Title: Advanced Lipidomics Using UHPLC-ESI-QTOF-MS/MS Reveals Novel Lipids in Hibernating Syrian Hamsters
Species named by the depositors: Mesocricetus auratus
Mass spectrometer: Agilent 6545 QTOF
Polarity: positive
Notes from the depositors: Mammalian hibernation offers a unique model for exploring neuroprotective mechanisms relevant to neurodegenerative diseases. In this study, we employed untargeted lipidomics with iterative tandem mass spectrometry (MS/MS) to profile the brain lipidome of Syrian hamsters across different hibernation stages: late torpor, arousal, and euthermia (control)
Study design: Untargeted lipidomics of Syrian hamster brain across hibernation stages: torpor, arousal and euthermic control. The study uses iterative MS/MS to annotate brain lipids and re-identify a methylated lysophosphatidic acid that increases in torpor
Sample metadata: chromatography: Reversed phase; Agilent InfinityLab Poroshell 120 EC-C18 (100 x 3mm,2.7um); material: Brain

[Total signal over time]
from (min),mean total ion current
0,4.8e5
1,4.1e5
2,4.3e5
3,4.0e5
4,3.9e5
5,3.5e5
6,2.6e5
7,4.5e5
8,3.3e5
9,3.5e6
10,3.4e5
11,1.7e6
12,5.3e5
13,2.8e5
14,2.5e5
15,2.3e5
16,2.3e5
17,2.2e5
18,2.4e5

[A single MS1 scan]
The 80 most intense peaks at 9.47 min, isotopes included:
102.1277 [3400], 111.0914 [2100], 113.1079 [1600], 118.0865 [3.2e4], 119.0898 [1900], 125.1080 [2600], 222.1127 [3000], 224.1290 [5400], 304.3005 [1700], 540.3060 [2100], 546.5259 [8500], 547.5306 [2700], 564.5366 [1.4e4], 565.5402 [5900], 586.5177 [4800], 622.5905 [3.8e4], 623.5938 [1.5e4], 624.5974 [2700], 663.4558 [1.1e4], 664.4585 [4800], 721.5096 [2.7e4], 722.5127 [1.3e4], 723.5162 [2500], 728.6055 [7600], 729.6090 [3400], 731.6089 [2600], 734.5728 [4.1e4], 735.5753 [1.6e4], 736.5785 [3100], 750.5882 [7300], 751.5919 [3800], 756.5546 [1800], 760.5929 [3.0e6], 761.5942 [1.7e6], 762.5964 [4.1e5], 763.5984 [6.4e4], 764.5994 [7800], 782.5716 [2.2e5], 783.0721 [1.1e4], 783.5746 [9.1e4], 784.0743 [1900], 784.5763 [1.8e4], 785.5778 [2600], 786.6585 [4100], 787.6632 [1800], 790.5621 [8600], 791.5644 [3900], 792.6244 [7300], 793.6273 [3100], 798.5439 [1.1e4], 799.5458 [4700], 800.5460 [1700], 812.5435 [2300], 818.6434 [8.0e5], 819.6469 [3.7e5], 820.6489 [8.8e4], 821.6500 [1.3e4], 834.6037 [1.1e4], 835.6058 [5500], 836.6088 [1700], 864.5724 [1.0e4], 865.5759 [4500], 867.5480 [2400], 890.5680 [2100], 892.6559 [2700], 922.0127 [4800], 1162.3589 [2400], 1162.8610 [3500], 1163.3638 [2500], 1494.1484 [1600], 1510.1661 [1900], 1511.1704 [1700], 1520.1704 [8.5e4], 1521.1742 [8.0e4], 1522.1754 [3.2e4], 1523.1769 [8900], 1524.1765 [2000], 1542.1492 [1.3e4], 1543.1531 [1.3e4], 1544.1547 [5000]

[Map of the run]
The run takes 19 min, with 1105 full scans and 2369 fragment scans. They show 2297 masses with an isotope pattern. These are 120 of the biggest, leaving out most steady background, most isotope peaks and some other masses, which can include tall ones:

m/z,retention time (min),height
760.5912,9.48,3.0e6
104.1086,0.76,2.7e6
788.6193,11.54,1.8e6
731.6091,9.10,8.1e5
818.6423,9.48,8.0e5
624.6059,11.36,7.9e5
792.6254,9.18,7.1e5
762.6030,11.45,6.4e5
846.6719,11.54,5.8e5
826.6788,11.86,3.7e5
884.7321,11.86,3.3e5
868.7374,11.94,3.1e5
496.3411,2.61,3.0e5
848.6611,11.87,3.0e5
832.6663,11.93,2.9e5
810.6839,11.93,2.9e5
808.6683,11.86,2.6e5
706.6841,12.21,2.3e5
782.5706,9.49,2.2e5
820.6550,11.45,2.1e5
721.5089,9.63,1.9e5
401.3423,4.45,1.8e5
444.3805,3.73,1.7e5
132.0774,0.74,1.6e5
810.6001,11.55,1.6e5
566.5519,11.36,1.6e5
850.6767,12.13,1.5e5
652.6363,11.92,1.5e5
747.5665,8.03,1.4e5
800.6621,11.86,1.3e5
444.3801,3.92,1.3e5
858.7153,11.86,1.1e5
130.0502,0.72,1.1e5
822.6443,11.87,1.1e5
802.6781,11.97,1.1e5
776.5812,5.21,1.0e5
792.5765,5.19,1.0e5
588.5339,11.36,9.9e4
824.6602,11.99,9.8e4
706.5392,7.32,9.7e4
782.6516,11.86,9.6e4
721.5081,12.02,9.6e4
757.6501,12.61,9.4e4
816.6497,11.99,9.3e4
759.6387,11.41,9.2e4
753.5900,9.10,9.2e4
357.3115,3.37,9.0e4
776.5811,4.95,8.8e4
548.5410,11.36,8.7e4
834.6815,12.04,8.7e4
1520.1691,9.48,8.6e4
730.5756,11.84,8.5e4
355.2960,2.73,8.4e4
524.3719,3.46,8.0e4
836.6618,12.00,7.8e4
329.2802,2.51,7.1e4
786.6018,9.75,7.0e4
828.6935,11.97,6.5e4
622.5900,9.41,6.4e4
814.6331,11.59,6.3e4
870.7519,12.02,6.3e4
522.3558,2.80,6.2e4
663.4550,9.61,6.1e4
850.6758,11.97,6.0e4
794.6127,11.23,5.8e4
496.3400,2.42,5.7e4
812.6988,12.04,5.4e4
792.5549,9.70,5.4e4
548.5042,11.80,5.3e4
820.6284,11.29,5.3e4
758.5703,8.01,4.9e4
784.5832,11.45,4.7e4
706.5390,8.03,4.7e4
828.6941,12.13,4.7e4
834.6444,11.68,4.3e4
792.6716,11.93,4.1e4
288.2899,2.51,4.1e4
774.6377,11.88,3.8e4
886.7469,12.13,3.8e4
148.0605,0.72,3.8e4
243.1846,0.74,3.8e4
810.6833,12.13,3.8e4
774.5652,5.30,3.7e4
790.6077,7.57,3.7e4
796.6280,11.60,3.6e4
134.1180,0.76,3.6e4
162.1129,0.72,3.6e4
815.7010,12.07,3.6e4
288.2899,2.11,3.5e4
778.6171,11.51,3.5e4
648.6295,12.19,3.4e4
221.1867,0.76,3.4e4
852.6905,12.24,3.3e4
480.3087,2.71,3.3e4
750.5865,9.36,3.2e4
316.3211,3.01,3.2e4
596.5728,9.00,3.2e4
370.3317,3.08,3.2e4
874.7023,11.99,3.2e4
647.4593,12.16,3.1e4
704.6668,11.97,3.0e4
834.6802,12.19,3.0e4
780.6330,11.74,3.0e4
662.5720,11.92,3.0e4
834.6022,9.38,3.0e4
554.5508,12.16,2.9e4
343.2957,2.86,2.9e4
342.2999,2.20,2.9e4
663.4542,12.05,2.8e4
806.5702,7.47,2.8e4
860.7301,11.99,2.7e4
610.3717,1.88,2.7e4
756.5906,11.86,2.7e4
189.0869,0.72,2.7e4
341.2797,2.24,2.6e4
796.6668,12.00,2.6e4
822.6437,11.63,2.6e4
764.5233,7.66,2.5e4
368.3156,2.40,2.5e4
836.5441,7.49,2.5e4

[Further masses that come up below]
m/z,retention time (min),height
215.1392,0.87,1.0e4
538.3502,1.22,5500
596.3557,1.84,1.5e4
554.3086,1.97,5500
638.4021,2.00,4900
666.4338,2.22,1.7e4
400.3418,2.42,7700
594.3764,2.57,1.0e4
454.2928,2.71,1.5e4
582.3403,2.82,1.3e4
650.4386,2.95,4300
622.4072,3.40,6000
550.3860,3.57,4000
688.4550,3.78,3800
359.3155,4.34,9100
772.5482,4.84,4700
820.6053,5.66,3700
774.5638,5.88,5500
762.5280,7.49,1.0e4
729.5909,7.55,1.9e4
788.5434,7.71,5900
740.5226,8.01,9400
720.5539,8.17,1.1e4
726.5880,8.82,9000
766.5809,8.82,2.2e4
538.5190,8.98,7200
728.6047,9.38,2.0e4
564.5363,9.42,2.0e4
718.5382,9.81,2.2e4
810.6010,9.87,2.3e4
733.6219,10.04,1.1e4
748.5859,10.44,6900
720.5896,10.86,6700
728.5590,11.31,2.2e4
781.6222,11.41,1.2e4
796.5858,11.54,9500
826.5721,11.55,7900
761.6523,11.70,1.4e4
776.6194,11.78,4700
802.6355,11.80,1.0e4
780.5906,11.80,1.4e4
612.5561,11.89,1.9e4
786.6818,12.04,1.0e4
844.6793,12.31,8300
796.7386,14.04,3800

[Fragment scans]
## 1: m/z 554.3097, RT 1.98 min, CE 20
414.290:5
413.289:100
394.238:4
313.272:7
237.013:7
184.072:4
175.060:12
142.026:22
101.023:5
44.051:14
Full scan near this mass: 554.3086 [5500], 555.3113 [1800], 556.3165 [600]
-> Probably PE 20:1;O2, C25H48NO10P, as [M+H]+. Confidence 0.75.
Peak assignments:
- 101.023 C4H5O3+
- 142.026 C2H9NO4P+
- 175.060 C7H11O5+
- 413.289 C23H41O6+

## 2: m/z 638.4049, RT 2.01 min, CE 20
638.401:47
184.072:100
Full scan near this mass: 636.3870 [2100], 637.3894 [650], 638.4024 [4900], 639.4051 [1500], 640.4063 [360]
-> Tentatively the lipid PC 23:1;O2 (C31H60NO10P, [M+H]+). Confidence 0.83.
Peak assignments:
- 184.072 C5H15NO4P+
- 638.401 C31H61NO10P+ (precursor)

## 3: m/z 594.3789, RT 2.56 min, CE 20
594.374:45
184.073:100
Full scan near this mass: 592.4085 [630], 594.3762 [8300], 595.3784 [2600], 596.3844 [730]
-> Tentatively the lipid PC 21:1;O (C29H56NO9P, [M+H]+). Confidence 0.54.
Peak assignments:
- 184.073 C5H15NO4P+
- 594.374 C29H57NO9P+ (precursor)

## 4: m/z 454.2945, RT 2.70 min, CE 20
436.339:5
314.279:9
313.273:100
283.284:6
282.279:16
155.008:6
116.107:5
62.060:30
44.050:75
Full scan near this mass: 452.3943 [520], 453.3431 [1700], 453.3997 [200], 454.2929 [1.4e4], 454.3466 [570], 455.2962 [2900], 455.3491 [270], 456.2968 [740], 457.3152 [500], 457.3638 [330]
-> Lipid: LPE 16:0 (C21H44NO7P, [M+H]+).
Peak assignments:
- 44.050 C2H6N+
- 62.060 C2H8NO+
- 116.107 C6H14NO+
- 282.279 C18H36NO+
- 313.273 C19H37O3+

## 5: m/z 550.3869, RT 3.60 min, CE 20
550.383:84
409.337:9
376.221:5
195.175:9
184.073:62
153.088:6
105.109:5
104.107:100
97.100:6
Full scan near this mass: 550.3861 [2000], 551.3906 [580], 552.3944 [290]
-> lysophosphatidylcholine; LPC 20:1; C28H56NO7P; [M+H]+.
Peak assignments:
- 97.100 C7H13+
- 104.107 C5H14NO+
- 184.073 C5H15NO4P+
- 195.175 C13H23O+
- 550.383 C28H57NO7P+ (precursor)

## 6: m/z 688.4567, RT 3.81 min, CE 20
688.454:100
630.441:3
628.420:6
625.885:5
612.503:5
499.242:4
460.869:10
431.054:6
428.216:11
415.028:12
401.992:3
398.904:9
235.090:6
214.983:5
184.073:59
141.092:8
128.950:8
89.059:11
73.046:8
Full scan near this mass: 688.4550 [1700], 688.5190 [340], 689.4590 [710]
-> Probably PS 30:1, C36H68NO10P, as [M+H-H2O]+. Confidence 0.71.
Peak assignments:
- 141.092 C8H13O2+
- 184.073 C5H15NO4P+
- 688.454 C36H67NO9P+ (precursor)

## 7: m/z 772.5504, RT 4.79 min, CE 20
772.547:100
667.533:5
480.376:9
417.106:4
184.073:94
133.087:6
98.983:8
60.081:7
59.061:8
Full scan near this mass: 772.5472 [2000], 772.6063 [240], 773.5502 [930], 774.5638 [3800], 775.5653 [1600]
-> Probably PC 34:3;O, C42H78NO9P, as [M+H]+. Confidence 0.71.
Peak assignments:
- 60.081 C3H10N+
- 184.073 C5H15NO4P+
- 772.547 C42H79NO9P+ (precursor)

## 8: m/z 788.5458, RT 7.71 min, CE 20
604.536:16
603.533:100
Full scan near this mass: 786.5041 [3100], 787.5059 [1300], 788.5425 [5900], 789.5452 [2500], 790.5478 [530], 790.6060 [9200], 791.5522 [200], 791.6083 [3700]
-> Level 3: PS 36:2 | C42H78NO10P | [M+H]+.
Peak assignments:
- 603.533 C39H71O4+

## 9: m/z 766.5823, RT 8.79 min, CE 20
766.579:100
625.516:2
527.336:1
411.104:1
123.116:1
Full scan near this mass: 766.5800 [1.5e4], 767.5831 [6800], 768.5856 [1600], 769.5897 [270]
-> Tentatively the lipid HexCer 36:1;O3 (C42H81NO9, [M+Na]+). This ion alone may not settle the call. Confidence 0.50.
Peak assignments:
- 123.116 C9H15+
- 766.579 C42H81NNaO9+ (precursor)

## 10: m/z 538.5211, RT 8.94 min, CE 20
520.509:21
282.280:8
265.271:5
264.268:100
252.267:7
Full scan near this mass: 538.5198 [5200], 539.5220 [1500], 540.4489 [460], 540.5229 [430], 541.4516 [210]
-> Cer 18:1;O2/16:0, C34H67NO3, [M+H]+; ceramide by its class-specific fragments.
Peak assignments:
- 264.268 C18H34N+
- 282.280 C18H36NO+
- 520.509 C34H66NO2+ (loss of H2O)

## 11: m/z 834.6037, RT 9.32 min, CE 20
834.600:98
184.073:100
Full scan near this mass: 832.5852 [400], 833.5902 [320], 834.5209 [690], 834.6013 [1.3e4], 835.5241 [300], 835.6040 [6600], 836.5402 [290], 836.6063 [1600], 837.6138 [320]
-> Fragments are those of a phosphatidylcholine. Mass fits PC 40:6, C48H84NO8P, as [M+H]+.
Peak assignments:
- 184.073 C5H15NO4P+
- 834.600 C48H85NO8P+ (precursor)

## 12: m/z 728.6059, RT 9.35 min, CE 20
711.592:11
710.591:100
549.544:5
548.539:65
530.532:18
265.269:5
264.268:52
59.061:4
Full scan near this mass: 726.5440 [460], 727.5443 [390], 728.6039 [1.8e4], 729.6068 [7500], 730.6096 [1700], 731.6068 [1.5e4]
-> The fragments point to hexosylceramide: HexCer 18:1;O2/18:0, C42H81NO8, [M+H]+.
Peak assignments:
- 264.268 C18H34N+
- 548.539 C36H70NO2+
- 710.591 C42H80NO7+ (loss of H2O)

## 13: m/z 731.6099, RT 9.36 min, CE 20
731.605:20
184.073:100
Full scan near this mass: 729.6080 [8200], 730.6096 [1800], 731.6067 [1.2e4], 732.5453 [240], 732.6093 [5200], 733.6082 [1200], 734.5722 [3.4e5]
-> [M+H]+ of SM 36:1;O2, C41H83N2O6P (rule-based lipid annotation).
Peak assignments:
- 184.073 C5H15NO4P+
- 731.605 C41H84N2O6P+ (precursor)

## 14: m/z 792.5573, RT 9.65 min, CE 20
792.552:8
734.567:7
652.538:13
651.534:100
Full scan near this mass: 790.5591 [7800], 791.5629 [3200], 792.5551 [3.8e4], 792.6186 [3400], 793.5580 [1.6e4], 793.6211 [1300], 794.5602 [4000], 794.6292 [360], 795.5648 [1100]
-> [M+H]+ of PE 40:6, C45H78NO8P (rule-based lipid annotation).
Peak assignments:
- 651.534 C43H71O4+
- 792.552 C45H79NO8P+ (precursor)

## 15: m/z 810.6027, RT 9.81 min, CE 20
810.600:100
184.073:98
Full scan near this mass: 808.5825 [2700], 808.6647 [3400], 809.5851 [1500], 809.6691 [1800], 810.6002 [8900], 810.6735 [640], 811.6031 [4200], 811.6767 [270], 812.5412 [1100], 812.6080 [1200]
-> [M+H]+ of PC 38:4, C46H84NO8P (rule-based lipid annotation).
Peak assignments:
- 184.073 C5H15NO4P+
- 810.600 C46H85NO8P+ (precursor)

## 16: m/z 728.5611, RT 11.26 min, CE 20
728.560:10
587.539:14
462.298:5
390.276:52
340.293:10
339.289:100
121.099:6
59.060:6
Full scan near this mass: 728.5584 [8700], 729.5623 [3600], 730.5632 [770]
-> Tentatively the lipid PE O-36:3 (C41H78NO7P, [M+H]+). Confidence 0.54.
Peak assignments:
- 339.289 C21H39O3+
- 390.276 C20H41NO4P+
- 462.298 C23H45NO6P+
- 587.539 C39H71O3+
- 728.560 C41H79NO7P+ (precursor)

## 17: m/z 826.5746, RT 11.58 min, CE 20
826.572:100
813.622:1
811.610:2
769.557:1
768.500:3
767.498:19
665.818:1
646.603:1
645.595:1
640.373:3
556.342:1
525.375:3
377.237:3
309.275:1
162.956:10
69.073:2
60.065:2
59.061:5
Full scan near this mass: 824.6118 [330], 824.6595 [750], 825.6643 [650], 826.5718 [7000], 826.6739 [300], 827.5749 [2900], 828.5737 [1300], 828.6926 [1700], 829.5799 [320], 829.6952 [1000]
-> Probably PC 36:1, C44H86NO8P, as [M+K]+. This ion alone may not settle the call. Confidence 0.75.
Peak assignments:
- 162.956 C2H5KO4P+
- 640.373 C32H60KNO7P+
- 767.498 C41H77KO8P+ (loss of C3H9N)
- 826.572 C44H86KNO8P+ (precursor)

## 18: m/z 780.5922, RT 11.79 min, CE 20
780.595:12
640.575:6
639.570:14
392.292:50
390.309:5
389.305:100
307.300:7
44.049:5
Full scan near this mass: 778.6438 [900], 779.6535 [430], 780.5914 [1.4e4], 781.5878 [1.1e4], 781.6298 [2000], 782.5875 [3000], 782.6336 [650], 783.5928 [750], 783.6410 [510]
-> Tentatively the lipid PE O-40:5 (C45H82NO7P, [M+H]+). Confidence 0.51.
Peak assignments:
- 44.049 C2H6N+
- 307.300 C21H39O+
- 389.305 C25H41O3+
- 392.292 C20H43NO4P+
- 639.570 C43H75O3+
- 780.595 C45H83NO7P+ (precursor)

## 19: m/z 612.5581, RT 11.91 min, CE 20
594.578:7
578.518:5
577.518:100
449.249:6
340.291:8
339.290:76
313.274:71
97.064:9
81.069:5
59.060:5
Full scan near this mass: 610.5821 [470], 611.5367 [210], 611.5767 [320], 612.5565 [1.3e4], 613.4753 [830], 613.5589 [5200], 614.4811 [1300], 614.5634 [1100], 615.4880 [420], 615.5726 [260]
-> [M+NH4]+ of DG 16:0_18:1, C37H70O5 (rule-based lipid annotation).
Peak assignments:
- 81.069 C6H9+
- 313.274 C19H37O3+
- 339.290 C21H39O3+
- 577.518 C37H69O4+ (loss of H2O + NH3)

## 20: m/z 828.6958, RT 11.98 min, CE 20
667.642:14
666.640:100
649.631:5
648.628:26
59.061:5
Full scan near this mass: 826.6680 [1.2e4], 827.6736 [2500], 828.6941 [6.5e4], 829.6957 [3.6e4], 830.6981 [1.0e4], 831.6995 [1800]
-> [M+H-H2O]+ of HexCer 42:0;O4, C48H95NO10. Confidence 0.95.
Peak assignments:
- 648.628 C42H82NO3+
- 666.640 C42H84NO4+

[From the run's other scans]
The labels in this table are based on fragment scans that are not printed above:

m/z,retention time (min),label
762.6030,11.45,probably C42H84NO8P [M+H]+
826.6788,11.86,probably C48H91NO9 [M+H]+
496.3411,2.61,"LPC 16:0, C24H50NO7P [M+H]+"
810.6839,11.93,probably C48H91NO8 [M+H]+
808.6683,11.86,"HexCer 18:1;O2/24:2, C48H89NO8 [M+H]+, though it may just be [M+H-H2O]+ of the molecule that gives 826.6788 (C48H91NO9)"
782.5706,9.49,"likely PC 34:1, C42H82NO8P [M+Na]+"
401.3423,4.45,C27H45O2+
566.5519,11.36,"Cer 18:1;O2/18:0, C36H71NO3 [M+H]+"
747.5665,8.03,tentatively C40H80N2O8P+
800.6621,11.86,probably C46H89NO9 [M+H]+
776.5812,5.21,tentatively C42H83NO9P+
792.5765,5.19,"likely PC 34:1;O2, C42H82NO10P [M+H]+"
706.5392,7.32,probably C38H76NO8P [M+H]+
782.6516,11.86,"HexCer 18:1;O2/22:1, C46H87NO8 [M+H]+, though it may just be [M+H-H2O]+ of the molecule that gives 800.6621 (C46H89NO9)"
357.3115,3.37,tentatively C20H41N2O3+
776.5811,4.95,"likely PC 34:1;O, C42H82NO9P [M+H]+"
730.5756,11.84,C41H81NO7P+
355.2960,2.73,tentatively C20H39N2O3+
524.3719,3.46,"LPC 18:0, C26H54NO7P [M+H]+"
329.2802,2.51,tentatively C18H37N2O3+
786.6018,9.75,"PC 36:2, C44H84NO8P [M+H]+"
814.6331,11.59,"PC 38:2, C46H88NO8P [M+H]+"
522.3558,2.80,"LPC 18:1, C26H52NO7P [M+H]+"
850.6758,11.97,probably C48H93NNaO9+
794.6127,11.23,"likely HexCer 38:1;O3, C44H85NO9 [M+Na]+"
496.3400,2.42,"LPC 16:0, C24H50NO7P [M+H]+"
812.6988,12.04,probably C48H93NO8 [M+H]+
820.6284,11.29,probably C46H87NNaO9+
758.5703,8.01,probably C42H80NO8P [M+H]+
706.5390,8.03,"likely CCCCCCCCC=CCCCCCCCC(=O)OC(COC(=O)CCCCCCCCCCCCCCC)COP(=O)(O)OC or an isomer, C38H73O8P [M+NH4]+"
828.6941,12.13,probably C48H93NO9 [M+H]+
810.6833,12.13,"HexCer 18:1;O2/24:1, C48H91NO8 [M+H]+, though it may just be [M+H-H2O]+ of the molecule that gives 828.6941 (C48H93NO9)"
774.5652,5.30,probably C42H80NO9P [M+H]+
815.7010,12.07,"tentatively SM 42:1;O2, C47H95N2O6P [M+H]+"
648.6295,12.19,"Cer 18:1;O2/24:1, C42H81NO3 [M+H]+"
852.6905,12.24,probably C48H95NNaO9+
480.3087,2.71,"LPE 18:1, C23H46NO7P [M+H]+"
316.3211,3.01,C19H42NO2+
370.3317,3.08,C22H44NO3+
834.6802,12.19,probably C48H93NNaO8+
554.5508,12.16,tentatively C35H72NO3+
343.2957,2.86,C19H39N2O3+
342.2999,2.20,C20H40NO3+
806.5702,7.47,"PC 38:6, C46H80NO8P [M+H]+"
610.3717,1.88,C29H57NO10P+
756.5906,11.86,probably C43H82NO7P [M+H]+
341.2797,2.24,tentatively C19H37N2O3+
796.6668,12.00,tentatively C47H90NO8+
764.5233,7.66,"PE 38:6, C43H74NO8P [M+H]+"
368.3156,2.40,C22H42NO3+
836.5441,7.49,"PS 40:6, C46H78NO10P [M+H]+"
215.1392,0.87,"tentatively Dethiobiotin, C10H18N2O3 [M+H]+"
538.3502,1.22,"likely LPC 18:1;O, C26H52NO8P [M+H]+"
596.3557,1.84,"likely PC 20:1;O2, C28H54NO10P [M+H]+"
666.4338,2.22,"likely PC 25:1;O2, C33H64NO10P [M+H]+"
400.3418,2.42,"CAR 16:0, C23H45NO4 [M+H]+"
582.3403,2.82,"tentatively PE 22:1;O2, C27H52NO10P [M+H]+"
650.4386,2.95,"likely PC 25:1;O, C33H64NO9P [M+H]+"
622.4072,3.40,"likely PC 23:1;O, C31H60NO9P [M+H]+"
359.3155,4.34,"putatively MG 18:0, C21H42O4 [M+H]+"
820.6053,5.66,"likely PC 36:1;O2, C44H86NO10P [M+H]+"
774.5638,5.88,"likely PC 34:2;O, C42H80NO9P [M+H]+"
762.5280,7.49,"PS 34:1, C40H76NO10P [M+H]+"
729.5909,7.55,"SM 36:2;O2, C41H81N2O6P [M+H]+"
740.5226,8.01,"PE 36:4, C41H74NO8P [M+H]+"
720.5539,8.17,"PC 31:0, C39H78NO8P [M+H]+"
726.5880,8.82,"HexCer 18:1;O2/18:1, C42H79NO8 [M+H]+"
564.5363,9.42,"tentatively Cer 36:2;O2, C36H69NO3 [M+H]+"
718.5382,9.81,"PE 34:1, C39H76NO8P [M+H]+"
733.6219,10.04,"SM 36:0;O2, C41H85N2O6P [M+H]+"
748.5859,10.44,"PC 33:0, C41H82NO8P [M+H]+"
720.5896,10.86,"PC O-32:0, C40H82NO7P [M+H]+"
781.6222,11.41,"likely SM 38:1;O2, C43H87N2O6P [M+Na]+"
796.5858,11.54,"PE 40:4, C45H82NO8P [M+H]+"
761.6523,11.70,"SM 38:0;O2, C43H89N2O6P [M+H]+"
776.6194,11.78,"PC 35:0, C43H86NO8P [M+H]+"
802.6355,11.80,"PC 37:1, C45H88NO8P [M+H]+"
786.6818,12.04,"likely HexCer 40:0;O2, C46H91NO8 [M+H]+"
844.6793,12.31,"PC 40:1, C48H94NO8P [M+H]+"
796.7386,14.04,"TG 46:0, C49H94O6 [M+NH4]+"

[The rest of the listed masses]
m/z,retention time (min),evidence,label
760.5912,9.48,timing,probably [M+H]+ of the molecule that gives 782.5706 (likely PC 34:1)
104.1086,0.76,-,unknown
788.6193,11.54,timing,probably [M+H]+ of the molecule that gives 826.5721 (likely PC 36:1)
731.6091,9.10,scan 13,"SM 36:1;O2, C41H83N2O6P [M+H]+"
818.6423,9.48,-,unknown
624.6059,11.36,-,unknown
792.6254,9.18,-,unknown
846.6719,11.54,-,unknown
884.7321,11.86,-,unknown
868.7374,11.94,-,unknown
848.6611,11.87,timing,probably [M+Na]+ of the molecule that gives 826.6788 (C48H91NO9)
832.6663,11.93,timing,probably [M+Na]+ of the molecule that gives 810.6839 (C48H91NO8)
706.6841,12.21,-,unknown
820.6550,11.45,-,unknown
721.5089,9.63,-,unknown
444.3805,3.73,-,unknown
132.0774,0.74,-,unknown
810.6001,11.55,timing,probably [M+Na]+ of the molecule that gives 826.5721 (likely PC 36:1)
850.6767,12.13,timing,probably [M+Na]+ of the molecule that gives 828.6941 (C48H93NO9)
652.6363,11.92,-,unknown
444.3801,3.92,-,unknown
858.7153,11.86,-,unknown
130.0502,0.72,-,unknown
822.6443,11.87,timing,probably [M+Na]+ of the molecule that gives 800.6621 (C46H89NO9)
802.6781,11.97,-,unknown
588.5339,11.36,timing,probably [M+Na]+ of the molecule that gives 566.5519 (Cer 18:1;O2/18:0)
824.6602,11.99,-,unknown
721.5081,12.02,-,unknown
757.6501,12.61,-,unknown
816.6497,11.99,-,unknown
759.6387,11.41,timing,probably [M+H]+ of the molecule that gives 781.6222 (likely SM 38:1;O2)
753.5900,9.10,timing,probably [M+Na]+ of the molecule that gives 731.6091 (SM 36:1;O2)
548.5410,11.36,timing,probably [M+H-H2O]+ of the molecule that gives 566.5519 (Cer 18:1;O2/18:0)
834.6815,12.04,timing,probably [M+Na]+ of the molecule that gives 812.6988 (C48H93NO8)
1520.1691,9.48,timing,probably [2M+H]+ of the molecule that gives 782.5706 (likely PC 34:1)
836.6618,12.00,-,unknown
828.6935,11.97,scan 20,"HexCer 42:0;O4, C48H95NO10 [M+H-H2O]+"
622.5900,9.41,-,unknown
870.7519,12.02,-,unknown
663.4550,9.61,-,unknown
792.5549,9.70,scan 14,"PE 40:6, C45H78NO8P [M+H]+"
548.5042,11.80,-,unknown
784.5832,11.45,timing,probably [M+Na]+ of the molecule that gives 762.6030 (C42H84NO8P)
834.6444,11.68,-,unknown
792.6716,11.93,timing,probably [M+H-H2O]+ of the molecule that gives 810.6839 (C48H91NO8)
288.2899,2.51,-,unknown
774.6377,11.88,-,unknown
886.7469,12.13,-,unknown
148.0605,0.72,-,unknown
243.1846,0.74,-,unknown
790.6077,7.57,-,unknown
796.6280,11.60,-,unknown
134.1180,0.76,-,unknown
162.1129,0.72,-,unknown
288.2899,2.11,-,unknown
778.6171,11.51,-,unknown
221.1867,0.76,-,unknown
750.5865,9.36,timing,probably [M+Na]+ of the molecule that gives 728.6047 (HexCer 18:1;O2/18:0)
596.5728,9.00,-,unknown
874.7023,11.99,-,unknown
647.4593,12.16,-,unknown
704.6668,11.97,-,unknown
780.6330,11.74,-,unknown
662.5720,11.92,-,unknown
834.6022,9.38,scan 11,"PC 40:6, C48H84NO8P [M+H]+"
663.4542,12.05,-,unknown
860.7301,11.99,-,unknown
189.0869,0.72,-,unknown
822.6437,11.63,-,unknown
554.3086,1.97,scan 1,"likely PE 20:1;O2, C25H48NO10P [M+H]+"
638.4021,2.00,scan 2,"tentatively PC 23:1;O2, C31H60NO10P [M+H]+"
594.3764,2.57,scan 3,"tentatively PC 21:1;O, C29H56NO9P [M+H]+"
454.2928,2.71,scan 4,"LPE 16:0, C21H44NO7P [M+H]+"
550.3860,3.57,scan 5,"LPC 20:1, C28H56NO7P [M+H]+"
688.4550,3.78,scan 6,"likely PS 30:1, C36H68NO10P [M+H-H2O]+"
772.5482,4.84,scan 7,"likely PC 34:3;O, C42H78NO9P [M+H]+"
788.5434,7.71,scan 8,"PS 36:2, C42H78NO10P [M+H]+"
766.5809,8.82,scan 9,"tentatively HexCer 36:1;O3, C42H81NO9 [M+Na]+"
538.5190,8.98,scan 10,"Cer 18:1;O2/16:0, C34H67NO3 [M+H]+"
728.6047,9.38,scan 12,"HexCer 18:1;O2/18:0, C42H81NO8 [M+H]+"
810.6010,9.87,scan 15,"PC 38:4, C46H84NO8P [M+H]+"
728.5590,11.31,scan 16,"tentatively PE O-36:3, C41H78NO7P [M+H]+"
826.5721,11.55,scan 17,"likely PC 36:1, C44H86NO8P [M+K]+"
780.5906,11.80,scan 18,"tentatively PE O-40:5, C45H82NO7P [M+H]+"
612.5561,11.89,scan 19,"DG 16:0_18:1, C37H70O5 [M+NH4]+"

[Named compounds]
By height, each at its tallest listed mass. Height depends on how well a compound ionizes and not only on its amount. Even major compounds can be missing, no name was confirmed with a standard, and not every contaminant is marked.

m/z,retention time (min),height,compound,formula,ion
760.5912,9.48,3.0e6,likely PC 34:1,C42H82NO8P,probably [M+H]+
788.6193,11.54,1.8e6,likely PC 36:1,C44H86NO8P,probably [M+H]+
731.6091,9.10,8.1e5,SM 36:1;O2,C41H83N2O6P,[M+H]+
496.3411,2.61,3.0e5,LPC 16:0,C24H50NO7P,[M+H]+
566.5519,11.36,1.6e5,Cer 18:1;O2/18:0,C36H71NO3,[M+H]+
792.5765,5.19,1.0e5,likely PC 34:1;O2,C42H82NO10P,[M+H]+
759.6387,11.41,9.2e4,likely SM 38:1;O2,C43H87N2O6P,probably [M+H]+
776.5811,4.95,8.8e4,likely PC 34:1;O,C42H82NO9P,[M+H]+
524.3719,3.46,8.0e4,LPC 18:0,C26H54NO7P,[M+H]+
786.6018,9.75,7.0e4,PC 36:2,C44H84NO8P,[M+H]+
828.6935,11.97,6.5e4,HexCer 42:0;O4,C48H95NO10,[M+H-H2O]+
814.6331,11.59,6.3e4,PC 38:2,C46H88NO8P,[M+H]+
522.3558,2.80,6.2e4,LPC 18:1,C26H52NO7P,[M+H]+
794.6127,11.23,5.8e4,likely HexCer 38:1;O3,C44H85NO9,[M+Na]+
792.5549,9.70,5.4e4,PE 40:6,C45H78NO8P,[M+H]+
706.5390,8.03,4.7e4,likely CCCCCCCCC=CCCCCCCCC(=O)OC(COC(=O)CCCCCCCCCCCCCCC)COP(=O)(O)OC or an isomer,C38H73O8P,[M+NH4]+
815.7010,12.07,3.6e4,tentatively SM 42:1;O2,C47H95N2O6P,[M+H]+
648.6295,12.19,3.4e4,Cer 18:1;O2/24:1,C42H81NO3,[M+H]+
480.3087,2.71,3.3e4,LPE 18:1,C23H46NO7P,[M+H]+
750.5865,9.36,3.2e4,HexCer 18:1;O2/18:0,C42H81NO8,probably [M+Na]+
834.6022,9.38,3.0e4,PC 40:6,C48H84NO8P,[M+H]+
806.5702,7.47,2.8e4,PC 38:6,C46H80NO8P,[M+H]+
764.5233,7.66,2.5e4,PE 38:6,C43H74NO8P,[M+H]+
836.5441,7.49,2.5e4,PS 40:6,C46H78NO10P,[M+H]+
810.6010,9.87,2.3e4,PC 38:4,C46H84NO8P,[M+H]+
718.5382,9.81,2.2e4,PE 34:1,C39H76NO8P,[M+H]+
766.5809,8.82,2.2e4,tentatively HexCer 36:1;O3,C42H81NO9,[M+Na]+
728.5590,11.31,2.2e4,tentatively PE O-36:3,C41H78NO7P,[M+H]+
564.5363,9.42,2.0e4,tentatively Cer 36:2;O2,C36H69NO3,[M+H]+
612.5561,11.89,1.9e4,DG 16:0_18:1,C37H70O5,[M+NH4]+
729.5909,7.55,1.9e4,SM 36:2;O2,C41H81N2O6P,[M+H]+
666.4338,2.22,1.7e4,likely PC 25:1;O2,C33H64NO10P,[M+H]+
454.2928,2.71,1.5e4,LPE 16:0,C21H44NO7P,[M+H]+
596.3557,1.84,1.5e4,likely PC 20:1;O2,C28H54NO10P,[M+H]+
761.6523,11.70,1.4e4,SM 38:0;O2,C43H89N2O6P,[M+H]+
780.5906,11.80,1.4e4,tentatively PE O-40:5,C45H82NO7P,[M+H]+
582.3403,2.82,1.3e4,tentatively PE 22:1;O2,C27H52NO10P,[M+H]+
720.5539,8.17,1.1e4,PC 31:0,C39H78NO8P,[M+H]+
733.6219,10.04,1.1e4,SM 36:0;O2,C41H85N2O6P,[M+H]+
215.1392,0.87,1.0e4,tentatively Dethiobiotin,C10H18N2O3,[M+H]+
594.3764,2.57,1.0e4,tentatively PC 21:1;O,C29H56NO9P,[M+H]+
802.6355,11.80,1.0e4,PC 37:1,C45H88NO8P,[M+H]+
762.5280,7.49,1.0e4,PS 34:1,C40H76NO10P,[M+H]+
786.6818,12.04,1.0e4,likely HexCer 40:0;O2,C46H91NO8,[M+H]+
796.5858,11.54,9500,PE 40:4,C45H82NO8P,[M+H]+
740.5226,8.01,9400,PE 36:4,C41H74NO8P,[M+H]+
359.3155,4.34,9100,putatively MG 18:0,C21H42O4,[M+H]+
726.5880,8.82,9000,HexCer 18:1;O2/18:1,C42H79NO8,[M+H]+
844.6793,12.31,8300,PC 40:1,C48H94NO8P,[M+H]+
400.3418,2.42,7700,CAR 16:0,C23H45NO4,[M+H]+
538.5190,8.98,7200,Cer 18:1;O2/16:0,C34H67NO3,[M+H]+
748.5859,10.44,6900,PC 33:0,C41H82NO8P,[M+H]+
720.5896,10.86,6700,PC O-32:0,C40H82NO7P,[M+H]+
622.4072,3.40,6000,likely PC 23:1;O,C31H60NO9P,[M+H]+
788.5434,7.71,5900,PS 36:2,C42H78NO10P,[M+H]+
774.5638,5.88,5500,likely PC 34:2;O,C42H80NO9P,[M+H]+
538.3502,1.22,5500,likely LPC 18:1;O,C26H52NO8P,[M+H]+
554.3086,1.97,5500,likely PE 20:1;O2,C25H48NO10P,[M+H]+
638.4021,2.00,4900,tentatively PC 23:1;O2,C31H60NO10P,[M+H]+
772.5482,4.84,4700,likely PC 34:3;O,C42H78NO9P,[M+H]+
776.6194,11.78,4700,PC 35:0,C43H86NO8P,[M+H]+
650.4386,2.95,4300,likely PC 25:1;O,C33H64NO9P,[M+H]+
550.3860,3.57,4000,LPC 20:1,C28H56NO7P,[M+H]+
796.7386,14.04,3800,TG 46:0,C49H94O6,[M+NH4]+
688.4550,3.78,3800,likely PS 30:1,C36H68NO10P,[M+H-H2O]+
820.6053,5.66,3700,likely PC 36:1;O2,C44H86NO10P,[M+H]+